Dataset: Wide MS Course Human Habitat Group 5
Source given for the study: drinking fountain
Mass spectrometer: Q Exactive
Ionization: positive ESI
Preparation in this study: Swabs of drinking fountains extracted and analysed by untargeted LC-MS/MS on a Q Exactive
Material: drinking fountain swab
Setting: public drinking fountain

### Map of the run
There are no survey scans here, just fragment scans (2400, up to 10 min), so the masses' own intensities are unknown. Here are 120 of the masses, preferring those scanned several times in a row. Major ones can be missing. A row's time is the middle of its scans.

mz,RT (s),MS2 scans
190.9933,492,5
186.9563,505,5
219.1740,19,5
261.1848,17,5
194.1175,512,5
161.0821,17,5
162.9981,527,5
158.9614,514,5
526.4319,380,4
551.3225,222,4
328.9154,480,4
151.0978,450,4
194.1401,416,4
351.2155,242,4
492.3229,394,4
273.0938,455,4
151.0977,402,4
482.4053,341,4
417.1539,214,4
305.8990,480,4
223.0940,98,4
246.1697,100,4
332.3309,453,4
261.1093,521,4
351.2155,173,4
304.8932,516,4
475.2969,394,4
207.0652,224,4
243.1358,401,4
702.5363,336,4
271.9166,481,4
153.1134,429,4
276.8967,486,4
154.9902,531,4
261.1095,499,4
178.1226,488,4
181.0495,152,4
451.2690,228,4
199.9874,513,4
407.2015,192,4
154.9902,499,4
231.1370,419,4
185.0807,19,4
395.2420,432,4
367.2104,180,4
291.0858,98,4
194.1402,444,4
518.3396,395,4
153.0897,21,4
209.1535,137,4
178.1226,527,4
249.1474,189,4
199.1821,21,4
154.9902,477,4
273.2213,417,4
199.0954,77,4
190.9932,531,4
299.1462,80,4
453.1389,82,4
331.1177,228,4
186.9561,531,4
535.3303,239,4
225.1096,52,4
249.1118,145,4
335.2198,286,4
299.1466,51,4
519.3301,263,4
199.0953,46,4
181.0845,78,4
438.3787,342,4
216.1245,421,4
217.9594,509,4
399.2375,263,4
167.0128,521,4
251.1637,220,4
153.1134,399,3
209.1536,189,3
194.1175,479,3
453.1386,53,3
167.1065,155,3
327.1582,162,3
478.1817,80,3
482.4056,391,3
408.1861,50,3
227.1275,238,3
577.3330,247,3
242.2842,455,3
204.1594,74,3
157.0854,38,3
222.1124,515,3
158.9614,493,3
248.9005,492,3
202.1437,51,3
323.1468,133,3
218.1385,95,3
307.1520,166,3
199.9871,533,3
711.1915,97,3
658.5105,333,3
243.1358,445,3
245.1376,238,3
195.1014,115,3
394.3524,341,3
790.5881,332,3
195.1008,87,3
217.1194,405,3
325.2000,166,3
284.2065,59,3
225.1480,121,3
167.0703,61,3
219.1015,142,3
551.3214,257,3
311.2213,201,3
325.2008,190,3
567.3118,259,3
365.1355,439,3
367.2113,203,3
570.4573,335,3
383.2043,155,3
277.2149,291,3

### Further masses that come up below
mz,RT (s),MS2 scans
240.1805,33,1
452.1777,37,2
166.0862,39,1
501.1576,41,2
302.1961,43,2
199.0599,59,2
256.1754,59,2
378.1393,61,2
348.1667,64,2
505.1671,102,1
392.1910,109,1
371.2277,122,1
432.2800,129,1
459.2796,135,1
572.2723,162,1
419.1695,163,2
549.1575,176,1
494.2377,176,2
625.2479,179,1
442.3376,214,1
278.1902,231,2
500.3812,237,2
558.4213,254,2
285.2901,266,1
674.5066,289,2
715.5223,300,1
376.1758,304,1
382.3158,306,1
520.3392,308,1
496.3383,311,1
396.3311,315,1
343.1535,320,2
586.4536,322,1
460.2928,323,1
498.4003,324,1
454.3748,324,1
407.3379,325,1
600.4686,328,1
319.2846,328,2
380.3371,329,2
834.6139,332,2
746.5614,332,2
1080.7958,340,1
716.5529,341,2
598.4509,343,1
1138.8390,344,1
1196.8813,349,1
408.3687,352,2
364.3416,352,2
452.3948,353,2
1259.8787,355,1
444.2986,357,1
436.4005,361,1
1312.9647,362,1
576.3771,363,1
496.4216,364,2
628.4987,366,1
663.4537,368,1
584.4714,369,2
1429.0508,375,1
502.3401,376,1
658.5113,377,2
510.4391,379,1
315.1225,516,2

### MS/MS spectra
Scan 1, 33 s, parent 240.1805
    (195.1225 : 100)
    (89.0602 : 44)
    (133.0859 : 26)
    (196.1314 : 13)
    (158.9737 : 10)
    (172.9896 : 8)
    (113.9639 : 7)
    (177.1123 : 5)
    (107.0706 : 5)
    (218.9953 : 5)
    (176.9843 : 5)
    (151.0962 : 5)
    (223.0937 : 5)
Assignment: Likely 3,6,9,12-Tetraoxatetradecan-1-ol, CCOCCOCCOCCOCCO (C10H22O5, [M+NH4]+). Confidence 0.70. Likely class: Organooxygen compounds.
Chance of each structure for C10H22O5 [M+NH4]+: 3,6,9,12-Tetraoxatetradecan-1-ol, CCOCCOCCOCCOCCO (70%); other (30%)

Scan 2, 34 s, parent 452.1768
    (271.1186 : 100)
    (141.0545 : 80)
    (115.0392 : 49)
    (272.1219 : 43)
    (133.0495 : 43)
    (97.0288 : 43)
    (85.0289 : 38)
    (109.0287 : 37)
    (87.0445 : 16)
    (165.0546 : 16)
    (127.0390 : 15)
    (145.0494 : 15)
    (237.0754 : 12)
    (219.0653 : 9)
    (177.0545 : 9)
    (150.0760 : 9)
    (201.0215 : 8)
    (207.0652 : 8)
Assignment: Tentatively COc1cc(OC2OC(COC3OCC(O)(CO)C3O)C(O)C(O)C2O)ccc1O or a related isomer (C18H26O12, [M+NH4]+). Confidence 0.51.

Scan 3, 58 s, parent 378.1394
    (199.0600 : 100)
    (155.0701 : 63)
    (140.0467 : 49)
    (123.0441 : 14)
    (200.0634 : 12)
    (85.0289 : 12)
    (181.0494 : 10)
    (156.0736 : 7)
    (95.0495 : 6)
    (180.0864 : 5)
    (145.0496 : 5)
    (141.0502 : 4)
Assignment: Peaks explained: 199.0600 C9H11O5+, 155.0701 C8H11O3+, 123.0441 C7H7O2+. Glucosyringic acid, COc1cc(C(=O)O)cc(OC)c1OC1OC(CO)C(O)C(O)C1O or a close isomer (C15H20O10, [M+NH4]+). Confidence 0.94. Likely class: Tannins.
Chance of each structure for C15H20O10 [M+NH4]+: Glucosyringic acid, COc1cc(C(=O)O)cc(OC)c1OC1OC(CO)C(O)C(O)C1O (40%); Benzoic acid + 1O, 2MeO, O-Hex, COc1cc(C(=O)OC2OC(CO)C(O)C(O)C2O)cc(OC)c1O (12%); other (48%)

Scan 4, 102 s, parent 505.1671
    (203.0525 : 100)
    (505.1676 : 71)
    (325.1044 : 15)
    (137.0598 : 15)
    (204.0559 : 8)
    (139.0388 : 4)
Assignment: The precursor loses C6H12O6 (a hexose) to 325.1044. Level 3: C23H30O11 | [M+Na]+ | Hovetrichoside A or isomer | c1cc(C(OC2OC(CO)C(O)C(O)C2O)C(CO)c2ccc(O)c(OC)c2)cc(OC)c1O. Compound class: Phenylpropanoids and polyketides > Stilbenes.

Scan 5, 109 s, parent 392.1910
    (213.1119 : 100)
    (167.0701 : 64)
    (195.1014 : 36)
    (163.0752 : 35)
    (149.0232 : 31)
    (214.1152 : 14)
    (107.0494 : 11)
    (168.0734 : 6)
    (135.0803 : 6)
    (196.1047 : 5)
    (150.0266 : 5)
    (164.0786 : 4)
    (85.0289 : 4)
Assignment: Tentatively Dihydrosyringin, COc1cc(CCCO)cc(OC)c1OC1OC(CO)C(O)C(O)C1O or a related isomer (C17H26O9, [M+NH4]+). Confidence 0.62. Likely class: Organooxygen compounds.

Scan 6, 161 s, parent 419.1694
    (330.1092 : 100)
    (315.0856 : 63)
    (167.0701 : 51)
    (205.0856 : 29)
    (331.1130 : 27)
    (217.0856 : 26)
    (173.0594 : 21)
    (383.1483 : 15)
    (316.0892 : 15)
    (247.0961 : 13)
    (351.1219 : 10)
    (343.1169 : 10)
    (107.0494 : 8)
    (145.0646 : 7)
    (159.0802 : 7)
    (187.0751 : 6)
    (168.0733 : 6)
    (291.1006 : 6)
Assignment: Peaks explained: 315.0856 C17H15O6+, 205.0856 C12H13O3+, 167.0701 C9H11O3+. [M+H]+ of C22H26O8; probably syringaresinol, COc1cc(C2OCC3C(c4cc(OC)c(O)c(OC)c4)OCC23)cc(OC)c1O or a near isomer. Confidence 0.80.
Chance of each structure for C22H26O8 [M+H]+: syringaresinol, COc1cc(C2OCC3C(c4cc(OC)c(O)c(OC)c4)OCC23)cc(OC)c1O (45%); other (55%)

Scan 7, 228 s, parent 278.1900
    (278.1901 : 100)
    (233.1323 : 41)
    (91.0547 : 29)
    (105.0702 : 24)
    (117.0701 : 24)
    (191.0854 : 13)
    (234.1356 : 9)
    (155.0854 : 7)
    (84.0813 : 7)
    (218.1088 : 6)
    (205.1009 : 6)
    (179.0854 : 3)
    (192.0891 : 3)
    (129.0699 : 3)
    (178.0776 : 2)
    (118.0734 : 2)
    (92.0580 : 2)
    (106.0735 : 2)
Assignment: The precursor loses C2H7N (dimethylamine or ethylamine) to 233.1323. Marker ions: 91.0547 benzyl/tropylium. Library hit: Amitriptyline; C20H23N; [M+H]+; CN(C)CCC=C1c2ccccc2CCc2ccccc21. A positional isomer or stereoisomer could give the same spectrum. Belongs to Dibenzocycloheptenes.

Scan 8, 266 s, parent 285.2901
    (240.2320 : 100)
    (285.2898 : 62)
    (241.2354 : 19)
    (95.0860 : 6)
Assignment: Tentatively N-[3-(Dimethylamino)propyl]dodecanamide, CCCCCCCCCCCC(=O)NCCCN(C)C or a related isomer (C17H36N2O, [M+H]+). Confidence 0.62.

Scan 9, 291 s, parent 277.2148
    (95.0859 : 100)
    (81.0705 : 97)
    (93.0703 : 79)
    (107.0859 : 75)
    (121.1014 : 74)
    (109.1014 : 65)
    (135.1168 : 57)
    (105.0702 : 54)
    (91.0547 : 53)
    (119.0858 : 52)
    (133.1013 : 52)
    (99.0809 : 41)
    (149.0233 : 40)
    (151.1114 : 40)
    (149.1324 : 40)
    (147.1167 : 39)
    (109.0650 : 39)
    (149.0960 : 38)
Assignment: Assigned product ions: 95.0859 C7H11+, 81.0705 C6H9+. Level 3: C18H28O2 | [M+H]+ | FA 18:4 or isomer. Double-bond position and branching are not determined. Class: fatty acid.

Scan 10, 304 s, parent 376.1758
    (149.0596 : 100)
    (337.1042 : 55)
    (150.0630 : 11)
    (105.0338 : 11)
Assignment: Triethylene glycol dibenzoate, O=C(OCCOCCOCCOC(=O)c1ccccc1)c1ccccc1; C20H22O6, [M+NH4]+. No standard was run. Confidence 0.90. Likely class: Benzene and substituted derivatives.
Chance of each structure for C20H22O6 [M+NH4]+: Triethylene glycol dibenzoate, O=C(OCCOCCOCCOC(=O)c1ccccc1)c1ccccc1 (90%); other (10%)

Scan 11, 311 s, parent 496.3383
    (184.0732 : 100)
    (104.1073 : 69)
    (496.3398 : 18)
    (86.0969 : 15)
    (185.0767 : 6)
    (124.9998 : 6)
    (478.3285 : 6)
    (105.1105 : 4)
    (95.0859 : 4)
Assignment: lysophosphatidylcholine; LPC 16:0; C24H50NO7P; [M+H]+. Branching and the place of the chain on the backbone are not determined.

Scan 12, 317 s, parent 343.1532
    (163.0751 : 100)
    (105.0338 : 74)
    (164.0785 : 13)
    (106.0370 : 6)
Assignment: [M+H]+ of C20H22O5; probably Di(propylene glycol) dibenzoate, CC(COCC(C)OC(=O)c1ccccc1)OC(=O)c1ccccc1 or a near isomer. Confidence 0.84. Likely class: Benzene and substituted derivatives.
Chance of each structure for C20H22O5 [M+H]+: Di(propylene glycol) dibenzoate, CC(COCC(C)OC(=O)c1ccccc1)OC(=O)c1ccccc1 (31%); 2-(2-benzoyloxypropoxy)propyl benzoate, CC(COC(=O)c1ccccc1)OCC(C)OC(=O)c1ccccc1 (11%); 3-(3-benzoyloxypropoxy)propyl benzoate, O=C(OCCCOCCCOC(=O)c1ccccc1)c1ccccc1 (10%); 2-(1-benzoyloxypropan-2-yloxy)propyl benzoate, CC(COC(=O)c1ccccc1)OC(C)COC(=O)c1ccccc1 (9%); other (39%)

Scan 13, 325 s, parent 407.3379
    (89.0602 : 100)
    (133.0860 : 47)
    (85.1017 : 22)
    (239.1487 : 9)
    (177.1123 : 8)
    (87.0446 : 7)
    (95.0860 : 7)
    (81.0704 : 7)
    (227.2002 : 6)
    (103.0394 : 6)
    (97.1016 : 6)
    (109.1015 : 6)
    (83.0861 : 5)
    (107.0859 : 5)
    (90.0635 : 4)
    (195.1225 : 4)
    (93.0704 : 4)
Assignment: [M+H]+ of C22H46O6; probably Laureth-5, CCCCCCCCCCCCOCCOCCOCCOCCOCCO or a near isomer. Confidence 0.71. Likely class: Organooxygen compounds.

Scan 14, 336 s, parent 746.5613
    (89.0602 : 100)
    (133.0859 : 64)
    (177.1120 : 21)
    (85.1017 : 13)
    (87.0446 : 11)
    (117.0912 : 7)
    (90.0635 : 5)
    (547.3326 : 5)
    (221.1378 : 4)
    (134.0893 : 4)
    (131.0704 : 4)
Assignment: Assigned product ions: 177.1120 C8H17O4+, 133.0859 C6H13O3+, 89.0602 C4H9O2+, 85.1017 C6H13+. Tentatively CCCCCCCCCCCCCOCCOCCOCCOCCOCCOCCOCCOCCOCCOCCOCCOCCO or a related isomer (C37H76O13, [M+NH4]+). Confidence 0.51.
Chance of each structure for C37H76O13 [M+NH4]+: CCCCCCCCCCCCCOCCOCCOCCOCCOCCOCCOCCOCCOCCOCCOCCOCCO (37%); CC(C)CCCCCCCCCCOCCOCCOCCOCCOCCOCCOCCOCCOCCOCCOCCOCCO (4%); other (59%)

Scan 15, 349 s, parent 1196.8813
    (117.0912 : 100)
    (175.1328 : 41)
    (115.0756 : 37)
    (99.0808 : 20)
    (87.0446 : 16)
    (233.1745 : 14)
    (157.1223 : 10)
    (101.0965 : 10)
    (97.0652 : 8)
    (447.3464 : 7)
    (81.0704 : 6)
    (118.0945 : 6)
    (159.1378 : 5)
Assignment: Fragments: 233.1745 C12H25O4+, 175.1328 C9H19O3+, 117.0912 C6H13O2+, 115.0756 C6H11O2+, 99.0808 C6H11O+, 87.0446 C4H7O2+. Tentatively CC(O)COC(C)COC(C)COC(C)COC(C)COC(C)COC(C)COC(C)COC(C)COC(C)COC(C)COC(C)COC(C)COC(C)COC(C)COC(C)COC(C)COC(C)COC(C)COC(C)CO (C60H122O21, [M+NH4]+). Confidence 0.66.
Chance of each structure for C60H122O21 [M+NH4]+: CC(O)COC(C)COC(C)COC(C)COC(C)COC(C)COC(C)COC(C)COC(C)COC(C)COC(C)COC(C)COC(C)COC(C)COC(C)COC(C)COC(C)COC(C)COC(C)COC(C)CO (66%); other (34%)

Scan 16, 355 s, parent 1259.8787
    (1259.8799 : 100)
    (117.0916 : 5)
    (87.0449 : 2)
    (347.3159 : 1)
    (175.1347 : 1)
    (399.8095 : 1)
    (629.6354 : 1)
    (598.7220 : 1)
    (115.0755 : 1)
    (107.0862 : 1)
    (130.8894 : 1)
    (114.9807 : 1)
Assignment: Likely CC(O)COC(C)COC(C)COC(C)COC(C)COC(C)COC(C)COC(C)COC(C)COC(C)COC(C)COC(C)COC(C)COC(C)COC(C)COC(C)COC(C)COC(C)COC(C)COC(C)COC(C)CO (C63H128O22, [M+Na]+). Another ion of the same compound would help confirm this. Confidence 0.72.

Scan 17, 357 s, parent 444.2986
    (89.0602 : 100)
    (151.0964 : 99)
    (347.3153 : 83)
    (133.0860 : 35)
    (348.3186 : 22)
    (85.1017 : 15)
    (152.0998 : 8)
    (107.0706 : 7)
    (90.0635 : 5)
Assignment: Peaks explained: 347.3153 C20H43O4+, 151.0964 C6H15O4+, 133.0860 C6H13O3+, 107.0706 C4H11O3+, 89.0602 C4H9O2+, 85.1017 C6H13+. [M+NH4]+ of C20H42O7S; probably 2-[2-(2-tetradecoxyethoxy)ethoxy]ethyl hydrogen sulfate, CCCCCCCCCCCCCCOCCOCCOCCOS(=O)(=O)O or a near isomer. Confidence 0.72. Likely class: Organic sulfuric acids and derivatives.

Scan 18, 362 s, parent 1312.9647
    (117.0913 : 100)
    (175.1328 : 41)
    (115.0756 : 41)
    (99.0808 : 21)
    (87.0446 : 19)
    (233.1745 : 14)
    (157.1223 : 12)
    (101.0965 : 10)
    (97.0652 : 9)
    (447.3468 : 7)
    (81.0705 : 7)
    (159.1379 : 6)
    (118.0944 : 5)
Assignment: Fragment formulas: 233.1745 C12H25O4+, 175.1328 C9H19O3+, 117.0913 C6H13O2+, 115.0756 C6H11O2+, 99.0808 C6H11O+, 87.0446 C4H7O2+. Tentatively CC(O)COC(C)COC(C)COC(C)COC(C)COC(C)COC(C)COC(C)COC(C)COC(C)COC(C)COC(C)COC(C)COC(C)COC(C)COC(C)COC(C)COC(C)COC(C)COC(C)COC(C)COC(C)CO (C66H134O23, [M+NH4]+). Confidence 0.64.
Chance of each structure for C66H134O23 [M+NH4]+: CC(O)COC(C)COC(C)COC(C)COC(C)COC(C)COC(C)COC(C)COC(C)COC(C)COC(C)COC(C)COC(C)COC(C)COC(C)COC(C)COC(C)COC(C)COC(C)COC(C)COC(C)COC(C)CO (64%); other (36%)

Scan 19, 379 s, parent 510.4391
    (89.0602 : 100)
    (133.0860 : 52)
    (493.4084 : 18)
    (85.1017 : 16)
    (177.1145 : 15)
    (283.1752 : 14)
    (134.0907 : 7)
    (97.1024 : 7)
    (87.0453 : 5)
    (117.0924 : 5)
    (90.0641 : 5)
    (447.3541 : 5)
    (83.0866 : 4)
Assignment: Tentatively CCCCCCCCCCCCCCCOCCOCCOCCOCCOCCOCCO or a related isomer (C27H56O7, [M+NH4]+). Confidence 0.50. Likely class: Organooxygen compounds.

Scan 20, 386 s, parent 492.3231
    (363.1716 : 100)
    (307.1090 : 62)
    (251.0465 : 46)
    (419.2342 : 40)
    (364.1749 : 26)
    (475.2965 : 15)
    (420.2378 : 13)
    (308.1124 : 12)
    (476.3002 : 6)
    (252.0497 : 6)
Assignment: Assigned product ions: 419.2342 C24H36O4P+, 363.1716 C20H28O4P+, 307.1090 C16H20O4P+, 251.0465 C12H12O4P+. Tentatively bis(2,4-ditert-butylphenyl) hydrogen phosphate, CC(C)(C)c1ccc(OP(=O)(O)Oc2ccc(C(C)(C)C)cc2C(C)(C)C)c(C(C)(C)C)c1 (C28H43O4P, [M+NH4]+). Confidence 0.64. Likely class: Organic phosphoric acids and derivatives.
Chance of each structure for C28H43O4P [M+NH4]+: bis(2,4-ditert-butylphenyl) hydrogen phosphate, CC(C)(C)c1ccc(OP(=O)(O)Oc2ccc(C(C)(C)C)cc2C(C)(C)C)c(C(C)(C)C)c1 (64%); bis(2,6-ditert-butylphenyl) hydrogen phosphate, CC(C)(C)c1cccc(C(C)(C)C)c1OP(=O)(O)Oc1c(C(C)(C)C)cccc1C(C)(C)C (4%); bis(3,5-ditert-butylphenyl) hydrogen phosphate, CC(C)(C)c1cc(OP(=O)(O)Oc2cc(C(C)(C)C)cc(C(C)(C)C)c2)cc(C(C)(C)C)c1 (3%); other (29%)

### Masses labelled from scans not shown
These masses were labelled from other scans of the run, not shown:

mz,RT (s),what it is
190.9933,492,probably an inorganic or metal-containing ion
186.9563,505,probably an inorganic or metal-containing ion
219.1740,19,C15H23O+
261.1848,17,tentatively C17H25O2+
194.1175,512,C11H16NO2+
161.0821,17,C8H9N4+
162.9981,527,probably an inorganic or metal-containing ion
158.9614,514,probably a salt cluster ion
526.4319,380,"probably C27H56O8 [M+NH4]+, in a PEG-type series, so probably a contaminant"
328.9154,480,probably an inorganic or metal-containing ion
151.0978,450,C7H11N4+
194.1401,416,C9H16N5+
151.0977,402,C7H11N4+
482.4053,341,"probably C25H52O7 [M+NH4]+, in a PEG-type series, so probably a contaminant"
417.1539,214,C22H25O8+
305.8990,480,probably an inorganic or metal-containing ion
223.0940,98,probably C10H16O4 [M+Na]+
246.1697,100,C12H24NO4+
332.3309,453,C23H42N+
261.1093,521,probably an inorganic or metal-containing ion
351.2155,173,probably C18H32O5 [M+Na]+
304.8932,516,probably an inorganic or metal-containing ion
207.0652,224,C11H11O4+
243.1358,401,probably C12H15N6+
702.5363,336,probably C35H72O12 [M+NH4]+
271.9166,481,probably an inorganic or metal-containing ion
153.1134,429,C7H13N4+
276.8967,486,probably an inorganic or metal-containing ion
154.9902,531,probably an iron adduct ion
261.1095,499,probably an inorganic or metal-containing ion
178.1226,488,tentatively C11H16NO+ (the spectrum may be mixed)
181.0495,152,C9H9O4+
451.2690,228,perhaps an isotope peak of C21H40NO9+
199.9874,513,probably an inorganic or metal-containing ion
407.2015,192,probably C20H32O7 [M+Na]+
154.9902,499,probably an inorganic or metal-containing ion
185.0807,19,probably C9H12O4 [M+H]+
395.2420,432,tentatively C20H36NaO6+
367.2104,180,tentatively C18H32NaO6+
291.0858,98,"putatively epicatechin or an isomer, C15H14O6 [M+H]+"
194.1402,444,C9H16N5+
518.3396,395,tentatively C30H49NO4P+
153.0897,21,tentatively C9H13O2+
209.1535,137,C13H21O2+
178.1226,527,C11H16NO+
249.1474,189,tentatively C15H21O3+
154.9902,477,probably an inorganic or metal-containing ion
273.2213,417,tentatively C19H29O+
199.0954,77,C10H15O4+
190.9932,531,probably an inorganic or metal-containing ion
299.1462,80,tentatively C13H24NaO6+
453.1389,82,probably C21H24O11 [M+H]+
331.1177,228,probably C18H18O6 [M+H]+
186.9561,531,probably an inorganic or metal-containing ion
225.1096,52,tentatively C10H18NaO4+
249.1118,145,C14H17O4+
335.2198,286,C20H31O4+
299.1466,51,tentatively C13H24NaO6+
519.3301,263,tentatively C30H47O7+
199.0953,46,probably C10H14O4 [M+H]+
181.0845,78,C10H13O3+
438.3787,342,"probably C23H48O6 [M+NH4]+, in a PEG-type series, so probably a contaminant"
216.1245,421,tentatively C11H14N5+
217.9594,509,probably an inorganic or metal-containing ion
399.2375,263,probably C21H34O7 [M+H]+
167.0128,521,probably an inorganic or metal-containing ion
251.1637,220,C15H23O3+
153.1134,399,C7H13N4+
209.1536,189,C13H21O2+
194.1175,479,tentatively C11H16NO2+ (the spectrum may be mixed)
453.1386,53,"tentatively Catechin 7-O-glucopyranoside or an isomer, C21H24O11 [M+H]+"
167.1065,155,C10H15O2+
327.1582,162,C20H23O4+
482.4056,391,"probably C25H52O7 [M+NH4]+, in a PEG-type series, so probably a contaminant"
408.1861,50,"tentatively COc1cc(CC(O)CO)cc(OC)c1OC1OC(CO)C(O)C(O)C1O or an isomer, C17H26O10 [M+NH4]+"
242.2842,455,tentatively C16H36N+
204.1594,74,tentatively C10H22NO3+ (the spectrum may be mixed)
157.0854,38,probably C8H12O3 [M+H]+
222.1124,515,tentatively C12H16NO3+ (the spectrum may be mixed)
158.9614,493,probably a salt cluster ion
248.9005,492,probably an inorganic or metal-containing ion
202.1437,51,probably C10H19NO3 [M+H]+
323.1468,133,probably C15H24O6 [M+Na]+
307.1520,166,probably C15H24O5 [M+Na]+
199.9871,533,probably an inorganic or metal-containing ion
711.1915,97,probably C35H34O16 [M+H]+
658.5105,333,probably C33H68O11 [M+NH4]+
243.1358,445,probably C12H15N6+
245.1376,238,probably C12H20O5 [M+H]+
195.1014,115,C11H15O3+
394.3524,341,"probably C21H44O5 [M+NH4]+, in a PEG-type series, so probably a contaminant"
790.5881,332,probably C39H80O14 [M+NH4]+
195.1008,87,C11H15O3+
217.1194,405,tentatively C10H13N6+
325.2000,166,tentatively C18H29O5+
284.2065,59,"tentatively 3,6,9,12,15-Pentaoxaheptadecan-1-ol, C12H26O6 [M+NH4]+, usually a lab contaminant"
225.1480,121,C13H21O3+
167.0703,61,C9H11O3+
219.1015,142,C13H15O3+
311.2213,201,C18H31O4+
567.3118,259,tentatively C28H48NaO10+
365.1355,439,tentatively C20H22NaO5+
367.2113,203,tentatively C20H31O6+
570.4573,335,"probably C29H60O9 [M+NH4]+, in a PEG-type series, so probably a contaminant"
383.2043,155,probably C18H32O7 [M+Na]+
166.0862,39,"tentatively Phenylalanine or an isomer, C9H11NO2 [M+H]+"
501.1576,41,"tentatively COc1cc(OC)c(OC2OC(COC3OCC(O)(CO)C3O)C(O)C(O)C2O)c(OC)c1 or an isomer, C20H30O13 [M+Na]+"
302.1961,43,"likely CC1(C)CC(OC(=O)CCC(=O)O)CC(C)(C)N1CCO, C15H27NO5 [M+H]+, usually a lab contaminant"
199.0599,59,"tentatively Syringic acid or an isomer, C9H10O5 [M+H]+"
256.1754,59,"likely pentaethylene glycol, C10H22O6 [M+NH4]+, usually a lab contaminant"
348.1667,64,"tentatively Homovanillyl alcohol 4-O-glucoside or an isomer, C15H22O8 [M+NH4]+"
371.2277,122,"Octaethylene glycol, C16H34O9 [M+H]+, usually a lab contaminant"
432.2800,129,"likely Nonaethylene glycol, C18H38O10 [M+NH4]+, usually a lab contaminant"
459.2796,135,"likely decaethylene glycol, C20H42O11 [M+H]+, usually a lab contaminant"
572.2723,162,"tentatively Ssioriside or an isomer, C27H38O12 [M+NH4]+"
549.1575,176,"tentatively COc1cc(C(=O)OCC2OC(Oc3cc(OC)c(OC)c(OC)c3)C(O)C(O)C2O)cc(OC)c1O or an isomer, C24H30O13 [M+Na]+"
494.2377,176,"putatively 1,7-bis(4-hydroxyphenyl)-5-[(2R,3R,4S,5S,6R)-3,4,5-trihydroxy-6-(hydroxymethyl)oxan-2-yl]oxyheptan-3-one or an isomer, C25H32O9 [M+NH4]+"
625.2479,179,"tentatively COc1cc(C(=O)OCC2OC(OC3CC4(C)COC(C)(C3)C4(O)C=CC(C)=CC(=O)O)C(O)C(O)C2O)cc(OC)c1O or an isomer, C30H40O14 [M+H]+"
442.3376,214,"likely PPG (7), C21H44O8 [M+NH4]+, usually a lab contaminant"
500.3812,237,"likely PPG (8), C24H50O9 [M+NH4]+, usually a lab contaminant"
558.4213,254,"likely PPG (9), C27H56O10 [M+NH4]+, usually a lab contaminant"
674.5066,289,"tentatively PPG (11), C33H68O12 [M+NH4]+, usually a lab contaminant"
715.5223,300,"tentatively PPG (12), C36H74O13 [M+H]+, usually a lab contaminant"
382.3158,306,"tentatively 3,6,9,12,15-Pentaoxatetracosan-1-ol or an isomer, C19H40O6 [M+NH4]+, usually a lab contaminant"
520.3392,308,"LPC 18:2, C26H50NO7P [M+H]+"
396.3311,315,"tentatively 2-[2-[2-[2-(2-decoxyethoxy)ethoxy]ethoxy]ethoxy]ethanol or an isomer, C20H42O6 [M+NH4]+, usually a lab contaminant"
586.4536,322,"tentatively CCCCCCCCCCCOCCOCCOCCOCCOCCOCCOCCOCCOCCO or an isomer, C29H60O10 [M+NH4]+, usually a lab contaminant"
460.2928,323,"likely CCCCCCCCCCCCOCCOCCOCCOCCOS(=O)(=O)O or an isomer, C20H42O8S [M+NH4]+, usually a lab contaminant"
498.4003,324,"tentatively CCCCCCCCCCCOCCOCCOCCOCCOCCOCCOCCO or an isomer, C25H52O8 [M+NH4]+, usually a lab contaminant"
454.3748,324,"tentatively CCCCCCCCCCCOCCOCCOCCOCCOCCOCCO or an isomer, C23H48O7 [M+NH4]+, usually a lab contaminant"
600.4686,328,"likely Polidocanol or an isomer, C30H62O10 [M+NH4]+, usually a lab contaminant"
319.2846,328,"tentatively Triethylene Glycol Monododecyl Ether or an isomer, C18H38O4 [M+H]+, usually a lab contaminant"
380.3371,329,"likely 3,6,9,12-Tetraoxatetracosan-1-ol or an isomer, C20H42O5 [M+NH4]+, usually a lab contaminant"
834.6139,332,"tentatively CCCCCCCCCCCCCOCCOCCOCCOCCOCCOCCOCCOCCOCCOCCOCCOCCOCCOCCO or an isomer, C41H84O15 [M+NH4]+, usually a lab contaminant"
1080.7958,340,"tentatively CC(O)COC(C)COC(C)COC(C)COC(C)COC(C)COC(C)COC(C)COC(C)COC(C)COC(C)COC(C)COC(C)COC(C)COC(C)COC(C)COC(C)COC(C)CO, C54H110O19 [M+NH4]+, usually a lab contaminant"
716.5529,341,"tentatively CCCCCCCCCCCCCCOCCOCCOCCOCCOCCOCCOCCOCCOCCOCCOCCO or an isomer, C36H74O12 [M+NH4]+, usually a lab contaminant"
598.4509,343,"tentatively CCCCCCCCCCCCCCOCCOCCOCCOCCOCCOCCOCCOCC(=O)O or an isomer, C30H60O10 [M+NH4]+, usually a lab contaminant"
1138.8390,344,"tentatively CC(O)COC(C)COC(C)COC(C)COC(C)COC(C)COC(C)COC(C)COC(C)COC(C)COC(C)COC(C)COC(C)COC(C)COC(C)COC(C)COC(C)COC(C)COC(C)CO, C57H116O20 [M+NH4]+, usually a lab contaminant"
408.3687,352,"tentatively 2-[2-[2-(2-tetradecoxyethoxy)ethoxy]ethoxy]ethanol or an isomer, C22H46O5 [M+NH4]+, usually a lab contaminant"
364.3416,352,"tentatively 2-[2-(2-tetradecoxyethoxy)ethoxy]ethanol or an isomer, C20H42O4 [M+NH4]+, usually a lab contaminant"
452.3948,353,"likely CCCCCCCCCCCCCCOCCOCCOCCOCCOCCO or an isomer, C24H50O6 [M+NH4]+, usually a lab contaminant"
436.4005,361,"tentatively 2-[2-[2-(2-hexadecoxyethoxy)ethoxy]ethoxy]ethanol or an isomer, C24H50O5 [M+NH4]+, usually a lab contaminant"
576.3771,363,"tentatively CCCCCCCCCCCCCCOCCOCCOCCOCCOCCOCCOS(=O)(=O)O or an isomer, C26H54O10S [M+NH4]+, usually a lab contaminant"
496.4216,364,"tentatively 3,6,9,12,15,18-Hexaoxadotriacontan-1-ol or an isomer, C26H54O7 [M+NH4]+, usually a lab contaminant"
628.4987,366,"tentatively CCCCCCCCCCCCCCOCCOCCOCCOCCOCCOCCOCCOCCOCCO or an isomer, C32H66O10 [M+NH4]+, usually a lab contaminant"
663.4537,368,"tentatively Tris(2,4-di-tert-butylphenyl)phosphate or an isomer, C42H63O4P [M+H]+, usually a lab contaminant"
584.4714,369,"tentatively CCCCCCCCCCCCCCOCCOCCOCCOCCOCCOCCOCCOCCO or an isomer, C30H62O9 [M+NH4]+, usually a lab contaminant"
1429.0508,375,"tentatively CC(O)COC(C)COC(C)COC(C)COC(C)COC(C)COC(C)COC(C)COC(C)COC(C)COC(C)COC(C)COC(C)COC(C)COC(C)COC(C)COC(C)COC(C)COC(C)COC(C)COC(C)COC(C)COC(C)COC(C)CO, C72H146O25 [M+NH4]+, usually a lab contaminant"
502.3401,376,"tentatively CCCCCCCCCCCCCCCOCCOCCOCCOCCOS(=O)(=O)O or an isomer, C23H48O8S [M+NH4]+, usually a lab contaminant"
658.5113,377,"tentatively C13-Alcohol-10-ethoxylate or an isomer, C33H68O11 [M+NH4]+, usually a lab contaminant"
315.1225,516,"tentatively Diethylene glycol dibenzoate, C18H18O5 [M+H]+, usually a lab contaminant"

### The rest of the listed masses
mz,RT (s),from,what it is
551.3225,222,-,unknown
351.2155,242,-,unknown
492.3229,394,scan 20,"tentatively bis(2,4-ditert-butylphenyl) hydrogen phosphate, C28H43O4P [M+NH4]+, usually a lab contaminant"
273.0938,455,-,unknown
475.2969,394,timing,"probably [M+H]+ of the molecule that gives 492.3229 (C28H43O4P), usually a lab contaminant"
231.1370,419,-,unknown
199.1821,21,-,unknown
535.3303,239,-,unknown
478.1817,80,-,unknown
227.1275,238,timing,probably [M+H-H2O]+ of the molecule that gives 245.1376 (C12H20O5)
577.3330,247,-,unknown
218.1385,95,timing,probably [M+NH4]+ of the molecule that gives 223.0940 (C10H16O4)
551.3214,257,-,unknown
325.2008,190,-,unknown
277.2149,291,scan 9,"tentatively FA 18:4 or an isomer, C18H28O2 [M+H]+"
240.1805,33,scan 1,"likely 3,6,9,12-Tetraoxatetradecan-1-ol, C10H22O5 [M+NH4]+, usually a lab contaminant"
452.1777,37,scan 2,"tentatively COc1cc(OC2OC(COC3OCC(O)(CO)C3O)C(O)C(O)C2O)ccc1O or an isomer, C18H26O12 [M+NH4]+"
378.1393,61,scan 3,"Glucosyringic acid or an isomer, C15H20O10 [M+NH4]+"
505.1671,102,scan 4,"tentatively Hovetrichoside A or an isomer, C23H30O11 [M+Na]+"
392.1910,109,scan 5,"tentatively Dihydrosyringin or an isomer, C17H26O9 [M+NH4]+"
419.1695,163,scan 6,"likely syringaresinol or an isomer, C22H26O8 [M+H]+"
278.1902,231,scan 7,"putatively Amitriptyline, C20H23N [M+H]+"
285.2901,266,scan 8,"tentatively N-[3-(Dimethylamino)propyl]dodecanamide or an isomer, C17H36N2O [M+H]+, usually a lab contaminant"
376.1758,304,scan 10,"Triethylene glycol dibenzoate, C20H22O6 [M+NH4]+, usually a lab contaminant"
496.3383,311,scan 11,"LPC 16:0, C24H50NO7P [M+H]+"
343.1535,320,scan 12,"likely Di(propylene glycol) dibenzoate or an isomer, C20H22O5 [M+H]+, usually a lab contaminant"
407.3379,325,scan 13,"likely Laureth-5 or an isomer, C22H46O6 [M+H]+, usually a lab contaminant"
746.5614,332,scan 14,"tentatively CCCCCCCCCCCCCOCCOCCOCCOCCOCCOCCOCCOCCOCCOCCOCCOCCO or an isomer, C37H76O13 [M+NH4]+, usually a lab contaminant"
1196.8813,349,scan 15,"tentatively CC(O)COC(C)COC(C)COC(C)COC(C)COC(C)COC(C)COC(C)COC(C)COC(C)COC(C)COC(C)COC(C)COC(C)COC(C)COC(C)COC(C)COC(C)COC(C)COC(C)CO, C60H122O21 [M+NH4]+, usually a lab contaminant"
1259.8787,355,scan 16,"likely CC(O)COC(C)COC(C)COC(C)COC(C)COC(C)COC(C)COC(C)COC(C)COC(C)COC(C)COC(C)COC(C)COC(C)COC(C)COC(C)COC(C)COC(C)COC(C)COC(C)COC(C)CO, C63H128O22 [M+Na]+, usually a lab contaminant"
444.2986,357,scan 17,"likely 2-[2-(2-tetradecoxyethoxy)ethoxy]ethyl hydrogen sulfate or an isomer, C20H42O7S [M+NH4]+, usually a lab contaminant"
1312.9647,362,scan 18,"tentatively CC(O)COC(C)COC(C)COC(C)COC(C)COC(C)COC(C)COC(C)COC(C)COC(C)COC(C)COC(C)COC(C)COC(C)COC(C)COC(C)COC(C)COC(C)COC(C)COC(C)COC(C)COC(C)CO, C66H134O23 [M+NH4]+, usually a lab contaminant"
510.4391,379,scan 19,"tentatively CCCCCCCCCCCCCCCOCCOCCOCCOCCOCCOCCO or an isomer, C27H56O7 [M+NH4]+, usually a lab contaminant"

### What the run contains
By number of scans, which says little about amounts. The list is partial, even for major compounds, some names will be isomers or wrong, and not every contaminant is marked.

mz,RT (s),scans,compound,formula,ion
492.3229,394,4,"tentatively bis(2,4-ditert-butylphenyl) hydrogen phosphate, usually a lab contaminant",C28H43O4P,[M+NH4]+
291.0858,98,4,putatively epicatechin or an isomer,C15H14O6,[M+H]+
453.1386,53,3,tentatively Catechin 7-O-glucopyranoside or an isomer,C21H24O11,[M+H]+
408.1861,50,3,tentatively COc1cc(CC(O)CO)cc(OC)c1OC1OC(CO)C(O)C(O)C1O or an isomer,C17H26O10,[M+NH4]+
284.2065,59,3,"tentatively 3,6,9,12,15-Pentaoxaheptadecan-1-ol, usually a lab contaminant",C12H26O6,[M+NH4]+
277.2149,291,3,tentatively FA 18:4 or an isomer,C18H28O2,[M+H]+
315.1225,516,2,"tentatively Diethylene glycol dibenzoate, usually a lab contaminant",C18H18O5,[M+H]+
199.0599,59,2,tentatively Syringic acid or an isomer,C9H10O5,[M+H]+
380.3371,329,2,"likely 3,6,9,12-Tetraoxatetracosan-1-ol or an isomer, usually a lab contaminant",C20H42O5,[M+NH4]+
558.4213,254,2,"likely PPG (9), usually a lab contaminant",C27H56O10,[M+NH4]+
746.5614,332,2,"tentatively CCCCCCCCCCCCCOCCOCCOCCOCCOCCOCCOCCOCCOCCOCCOCCOCCO or an isomer, usually a lab contaminant",C37H76O13,[M+NH4]+
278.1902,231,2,putatively Amitriptyline,C20H23N,[M+H]+
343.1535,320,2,"likely Di(propylene glycol) dibenzoate or an isomer, usually a lab contaminant",C20H22O5,[M+H]+
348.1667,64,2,tentatively Homovanillyl alcohol 4-O-glucoside or an isomer,C15H22O8,[M+NH4]+
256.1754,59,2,"likely pentaethylene glycol, usually a lab contaminant",C10H22O6,[M+NH4]+
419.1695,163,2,likely syringaresinol or an isomer,C22H26O8,[M+H]+
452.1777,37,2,tentatively COc1cc(OC2OC(COC3OCC(O)(CO)C3O)C(O)C(O)C2O)ccc1O or an isomer,C18H26O12,[M+NH4]+
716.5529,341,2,"tentatively CCCCCCCCCCCCCCOCCOCCOCCOCCOCCOCCOCCOCCOCCOCCOCCO or an isomer, usually a lab contaminant",C36H74O12,[M+NH4]+
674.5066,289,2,"tentatively PPG (11), usually a lab contaminant",C33H68O12,[M+NH4]+
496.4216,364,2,"tentatively 3,6,9,12,15,18-Hexaoxadotriacontan-1-ol or an isomer, usually a lab contaminant",C26H54O7,[M+NH4]+
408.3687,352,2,"tentatively 2-[2-[2-(2-tetradecoxyethoxy)ethoxy]ethoxy]ethanol or an isomer, usually a lab contaminant",C22H46O5,[M+NH4]+
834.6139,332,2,"tentatively CCCCCCCCCCCCCOCCOCCOCCOCCOCCOCCOCCOCCOCCOCCOCCOCCOCCOCCO or an isomer, usually a lab contaminant",C41H84O15,[M+NH4]+
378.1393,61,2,Glucosyringic acid or an isomer,C15H20O10,[M+NH4]+
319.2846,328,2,"tentatively Triethylene Glycol Monododecyl Ether or an isomer, usually a lab contaminant",C18H38O4,[M+H]+
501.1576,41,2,tentatively COc1cc(OC)c(OC2OC(COC3OCC(O)(CO)C3O)C(O)C(O)C2O)c(OC)c1 or an isomer,C20H30O13,[M+Na]+
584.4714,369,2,"tentatively CCCCCCCCCCCCCCOCCOCCOCCOCCOCCOCCOCCOCCO or an isomer, usually a lab contaminant",C30H62O9,[M+NH4]+
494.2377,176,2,"putatively 1,7-bis(4-hydroxyphenyl)-5-[(2R,3R,4S,5S,6R)-3,4,5-trihydroxy-6-(hydroxymethyl)oxan-2-yl]oxyheptan-3-one or an isomer",C25H32O9,[M+NH4]+
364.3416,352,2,"tentatively 2-[2-(2-tetradecoxyethoxy)ethoxy]ethanol or an isomer, usually a lab contaminant",C20H42O4,[M+NH4]+
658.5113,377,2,"tentatively C13-Alcohol-10-ethoxylate or an isomer, usually a lab contaminant",C33H68O11,[M+NH4]+
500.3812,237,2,"likely PPG (8), usually a lab contaminant",C24H50O9,[M+NH4]+
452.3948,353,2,"likely CCCCCCCCCCCCCCOCCOCCOCCOCCOCCO or an isomer, usually a lab contaminant",C24H50O6,[M+NH4]+
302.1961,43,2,"likely CC1(C)CC(OC(=O)CCC(=O)O)CC(C)(C)N1CCO, usually a lab contaminant",C15H27NO5,[M+H]+
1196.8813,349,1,"tentatively CC(O)COC(C)COC(C)COC(C)COC(C)COC(C)COC(C)COC(C)COC(C)COC(C)COC(C)COC(C)COC(C)COC(C)COC(C)COC(C)COC(C)COC(C)COC(C)COC(C)CO, usually a lab contaminant",C60H122O21,[M+NH4]+
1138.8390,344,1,"tentatively CC(O)COC(C)COC(C)COC(C)COC(C)COC(C)COC(C)COC(C)COC(C)COC(C)COC(C)COC(C)COC(C)COC(C)COC(C)COC(C)COC(C)COC(C)COC(C)CO, usually a lab contaminant",C57H116O20,[M+NH4]+
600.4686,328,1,"likely Polidocanol or an isomer, usually a lab contaminant",C30H62O10,[M+NH4]+
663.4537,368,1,"tentatively Tris(2,4-di-tert-butylphenyl)phosphate or an isomer, usually a lab contaminant",C42H63O4P,[M+H]+
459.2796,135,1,"likely decaethylene glycol, usually a lab contaminant",C20H42O11,[M+H]+
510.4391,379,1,"tentatively CCCCCCCCCCCCCCCOCCOCCOCCOCCOCCOCCO or an isomer, usually a lab contaminant",C27H56O7,[M+NH4]+
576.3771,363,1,"tentatively CCCCCCCCCCCCCCOCCOCCOCCOCCOCCOCCOS(=O)(=O)O or an isomer, usually a lab contaminant",C26H54O10S,[M+NH4]+
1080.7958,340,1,"tentatively CC(O)COC(C)COC(C)COC(C)COC(C)COC(C)COC(C)COC(C)COC(C)COC(C)COC(C)COC(C)COC(C)COC(C)COC(C)COC(C)COC(C)COC(C)CO, usually a lab contaminant",C54H110O19,[M+NH4]+
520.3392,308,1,LPC 18:2,C26H50NO7P,[M+H]+
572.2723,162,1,tentatively Ssioriside or an isomer,C27H38O12,[M+NH4]+
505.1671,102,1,tentatively Hovetrichoside A or an isomer,C23H30O11,[M+Na]+
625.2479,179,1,tentatively COc1cc(C(=O)OCC2OC(OC3CC4(C)COC(C)(C3)C4(O)C=CC(C)=CC(=O)O)C(O)C(O)C2O)cc(OC)c1O or an isomer,C30H40O14,[M+H]+
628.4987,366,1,"tentatively CCCCCCCCCCCCCCOCCOCCOCCOCCOCCOCCOCCOCCOCCO or an isomer, usually a lab contaminant",C32H66O10,[M+NH4]+
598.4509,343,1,"tentatively CCCCCCCCCCCCCCOCCOCCOCCOCCOCCOCCOCCOCC(=O)O or an isomer, usually a lab contaminant",C30H60O10,[M+NH4]+
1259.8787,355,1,"likely CC(O)COC(C)COC(C)COC(C)COC(C)COC(C)COC(C)COC(C)COC(C)COC(C)COC(C)COC(C)COC(C)COC(C)COC(C)COC(C)COC(C)COC(C)COC(C)COC(C)COC(C)CO, usually a lab contaminant",C63H128O22,[M+Na]+
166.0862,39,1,tentatively Phenylalanine or an isomer,C9H11NO2,[M+H]+
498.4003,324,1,"tentatively CCCCCCCCCCCOCCOCCOCCOCCOCCOCCOCCO or an isomer, usually a lab contaminant",C25H52O8,[M+NH4]+
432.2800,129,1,"likely Nonaethylene glycol, usually a lab contaminant",C18H38O10,[M+NH4]+
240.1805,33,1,"likely 3,6,9,12-Tetraoxatetradecan-1-ol, usually a lab contaminant",C10H22O5,[M+NH4]+
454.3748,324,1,"tentatively CCCCCCCCCCCOCCOCCOCCOCCOCCOCCO or an isomer, usually a lab contaminant",C23H48O7,[M+NH4]+
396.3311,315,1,"tentatively 2-[2-[2-[2-(2-decoxyethoxy)ethoxy]ethoxy]ethoxy]ethanol or an isomer, usually a lab contaminant",C20H42O6,[M+NH4]+
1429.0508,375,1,"tentatively CC(O)COC(C)COC(C)COC(C)COC(C)COC(C)COC(C)COC(C)COC(C)COC(C)COC(C)COC(C)COC(C)COC(C)COC(C)COC(C)COC(C)COC(C)COC(C)COC(C)COC(C)COC(C)COC(C)COC(C)CO, usually a lab contaminant",C72H146O25,[M+NH4]+
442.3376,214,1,"likely PPG (7), usually a lab contaminant",C21H44O8,[M+NH4]+
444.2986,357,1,"likely 2-[2-(2-tetradecoxyethoxy)ethoxy]ethyl hydrogen sulfate or an isomer, usually a lab contaminant",C20H42O7S,[M+NH4]+
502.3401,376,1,"tentatively CCCCCCCCCCCCCCCOCCOCCOCCOCCOS(=O)(=O)O or an isomer, usually a lab contaminant",C23H48O8S,[M+NH4]+
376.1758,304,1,"Triethylene glycol dibenzoate, usually a lab contaminant",C20H22O6,[M+NH4]+
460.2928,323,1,"likely CCCCCCCCCCCCOCCOCCOCCOCCOS(=O)(=O)O or an isomer, usually a lab contaminant",C20H42O8S,[M+NH4]+
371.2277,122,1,"Octaethylene glycol, usually a lab contaminant",C16H34O9,[M+H]+
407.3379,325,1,"likely Laureth-5 or an isomer, usually a lab contaminant",C22H46O6,[M+H]+
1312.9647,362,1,"tentatively CC(O)COC(C)COC(C)COC(C)COC(C)COC(C)COC(C)COC(C)COC(C)COC(C)COC(C)COC(C)COC(C)COC(C)COC(C)COC(C)COC(C)COC(C)COC(C)COC(C)COC(C)COC(C)CO, usually a lab contaminant",C66H134O23,[M+NH4]+
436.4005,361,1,"tentatively 2-[2-[2-(2-hexadecoxyethoxy)ethoxy]ethoxy]ethanol or an isomer, usually a lab contaminant",C24H50O5,[M+NH4]+
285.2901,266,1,"tentatively N-[3-(Dimethylamino)propyl]dodecanamide or an isomer, usually a lab contaminant",C17H36N2O,[M+H]+
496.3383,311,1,LPC 16:0,C24H50NO7P,[M+H]+
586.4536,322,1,"tentatively CCCCCCCCCCCOCCOCCOCCOCCOCCOCCOCCOCCOCCO or an isomer, usually a lab contaminant",C29H60O10,[M+NH4]+
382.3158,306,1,"tentatively 3,6,9,12,15-Pentaoxatetracosan-1-ol or an isomer, usually a lab contaminant",C19H40O6,[M+NH4]+
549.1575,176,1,tentatively COc1cc(C(=O)OCC2OC(Oc3cc(OC)c(OC)c(OC)c3)C(O)C(O)C2O)cc(OC)c1O or an isomer,C24H30O13,[M+Na]+
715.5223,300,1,"tentatively PPG (12), usually a lab contaminant",C36H74O13,[M+H]+
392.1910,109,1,tentatively Dihydrosyringin or an isomer,C17H26O9,[M+NH4]+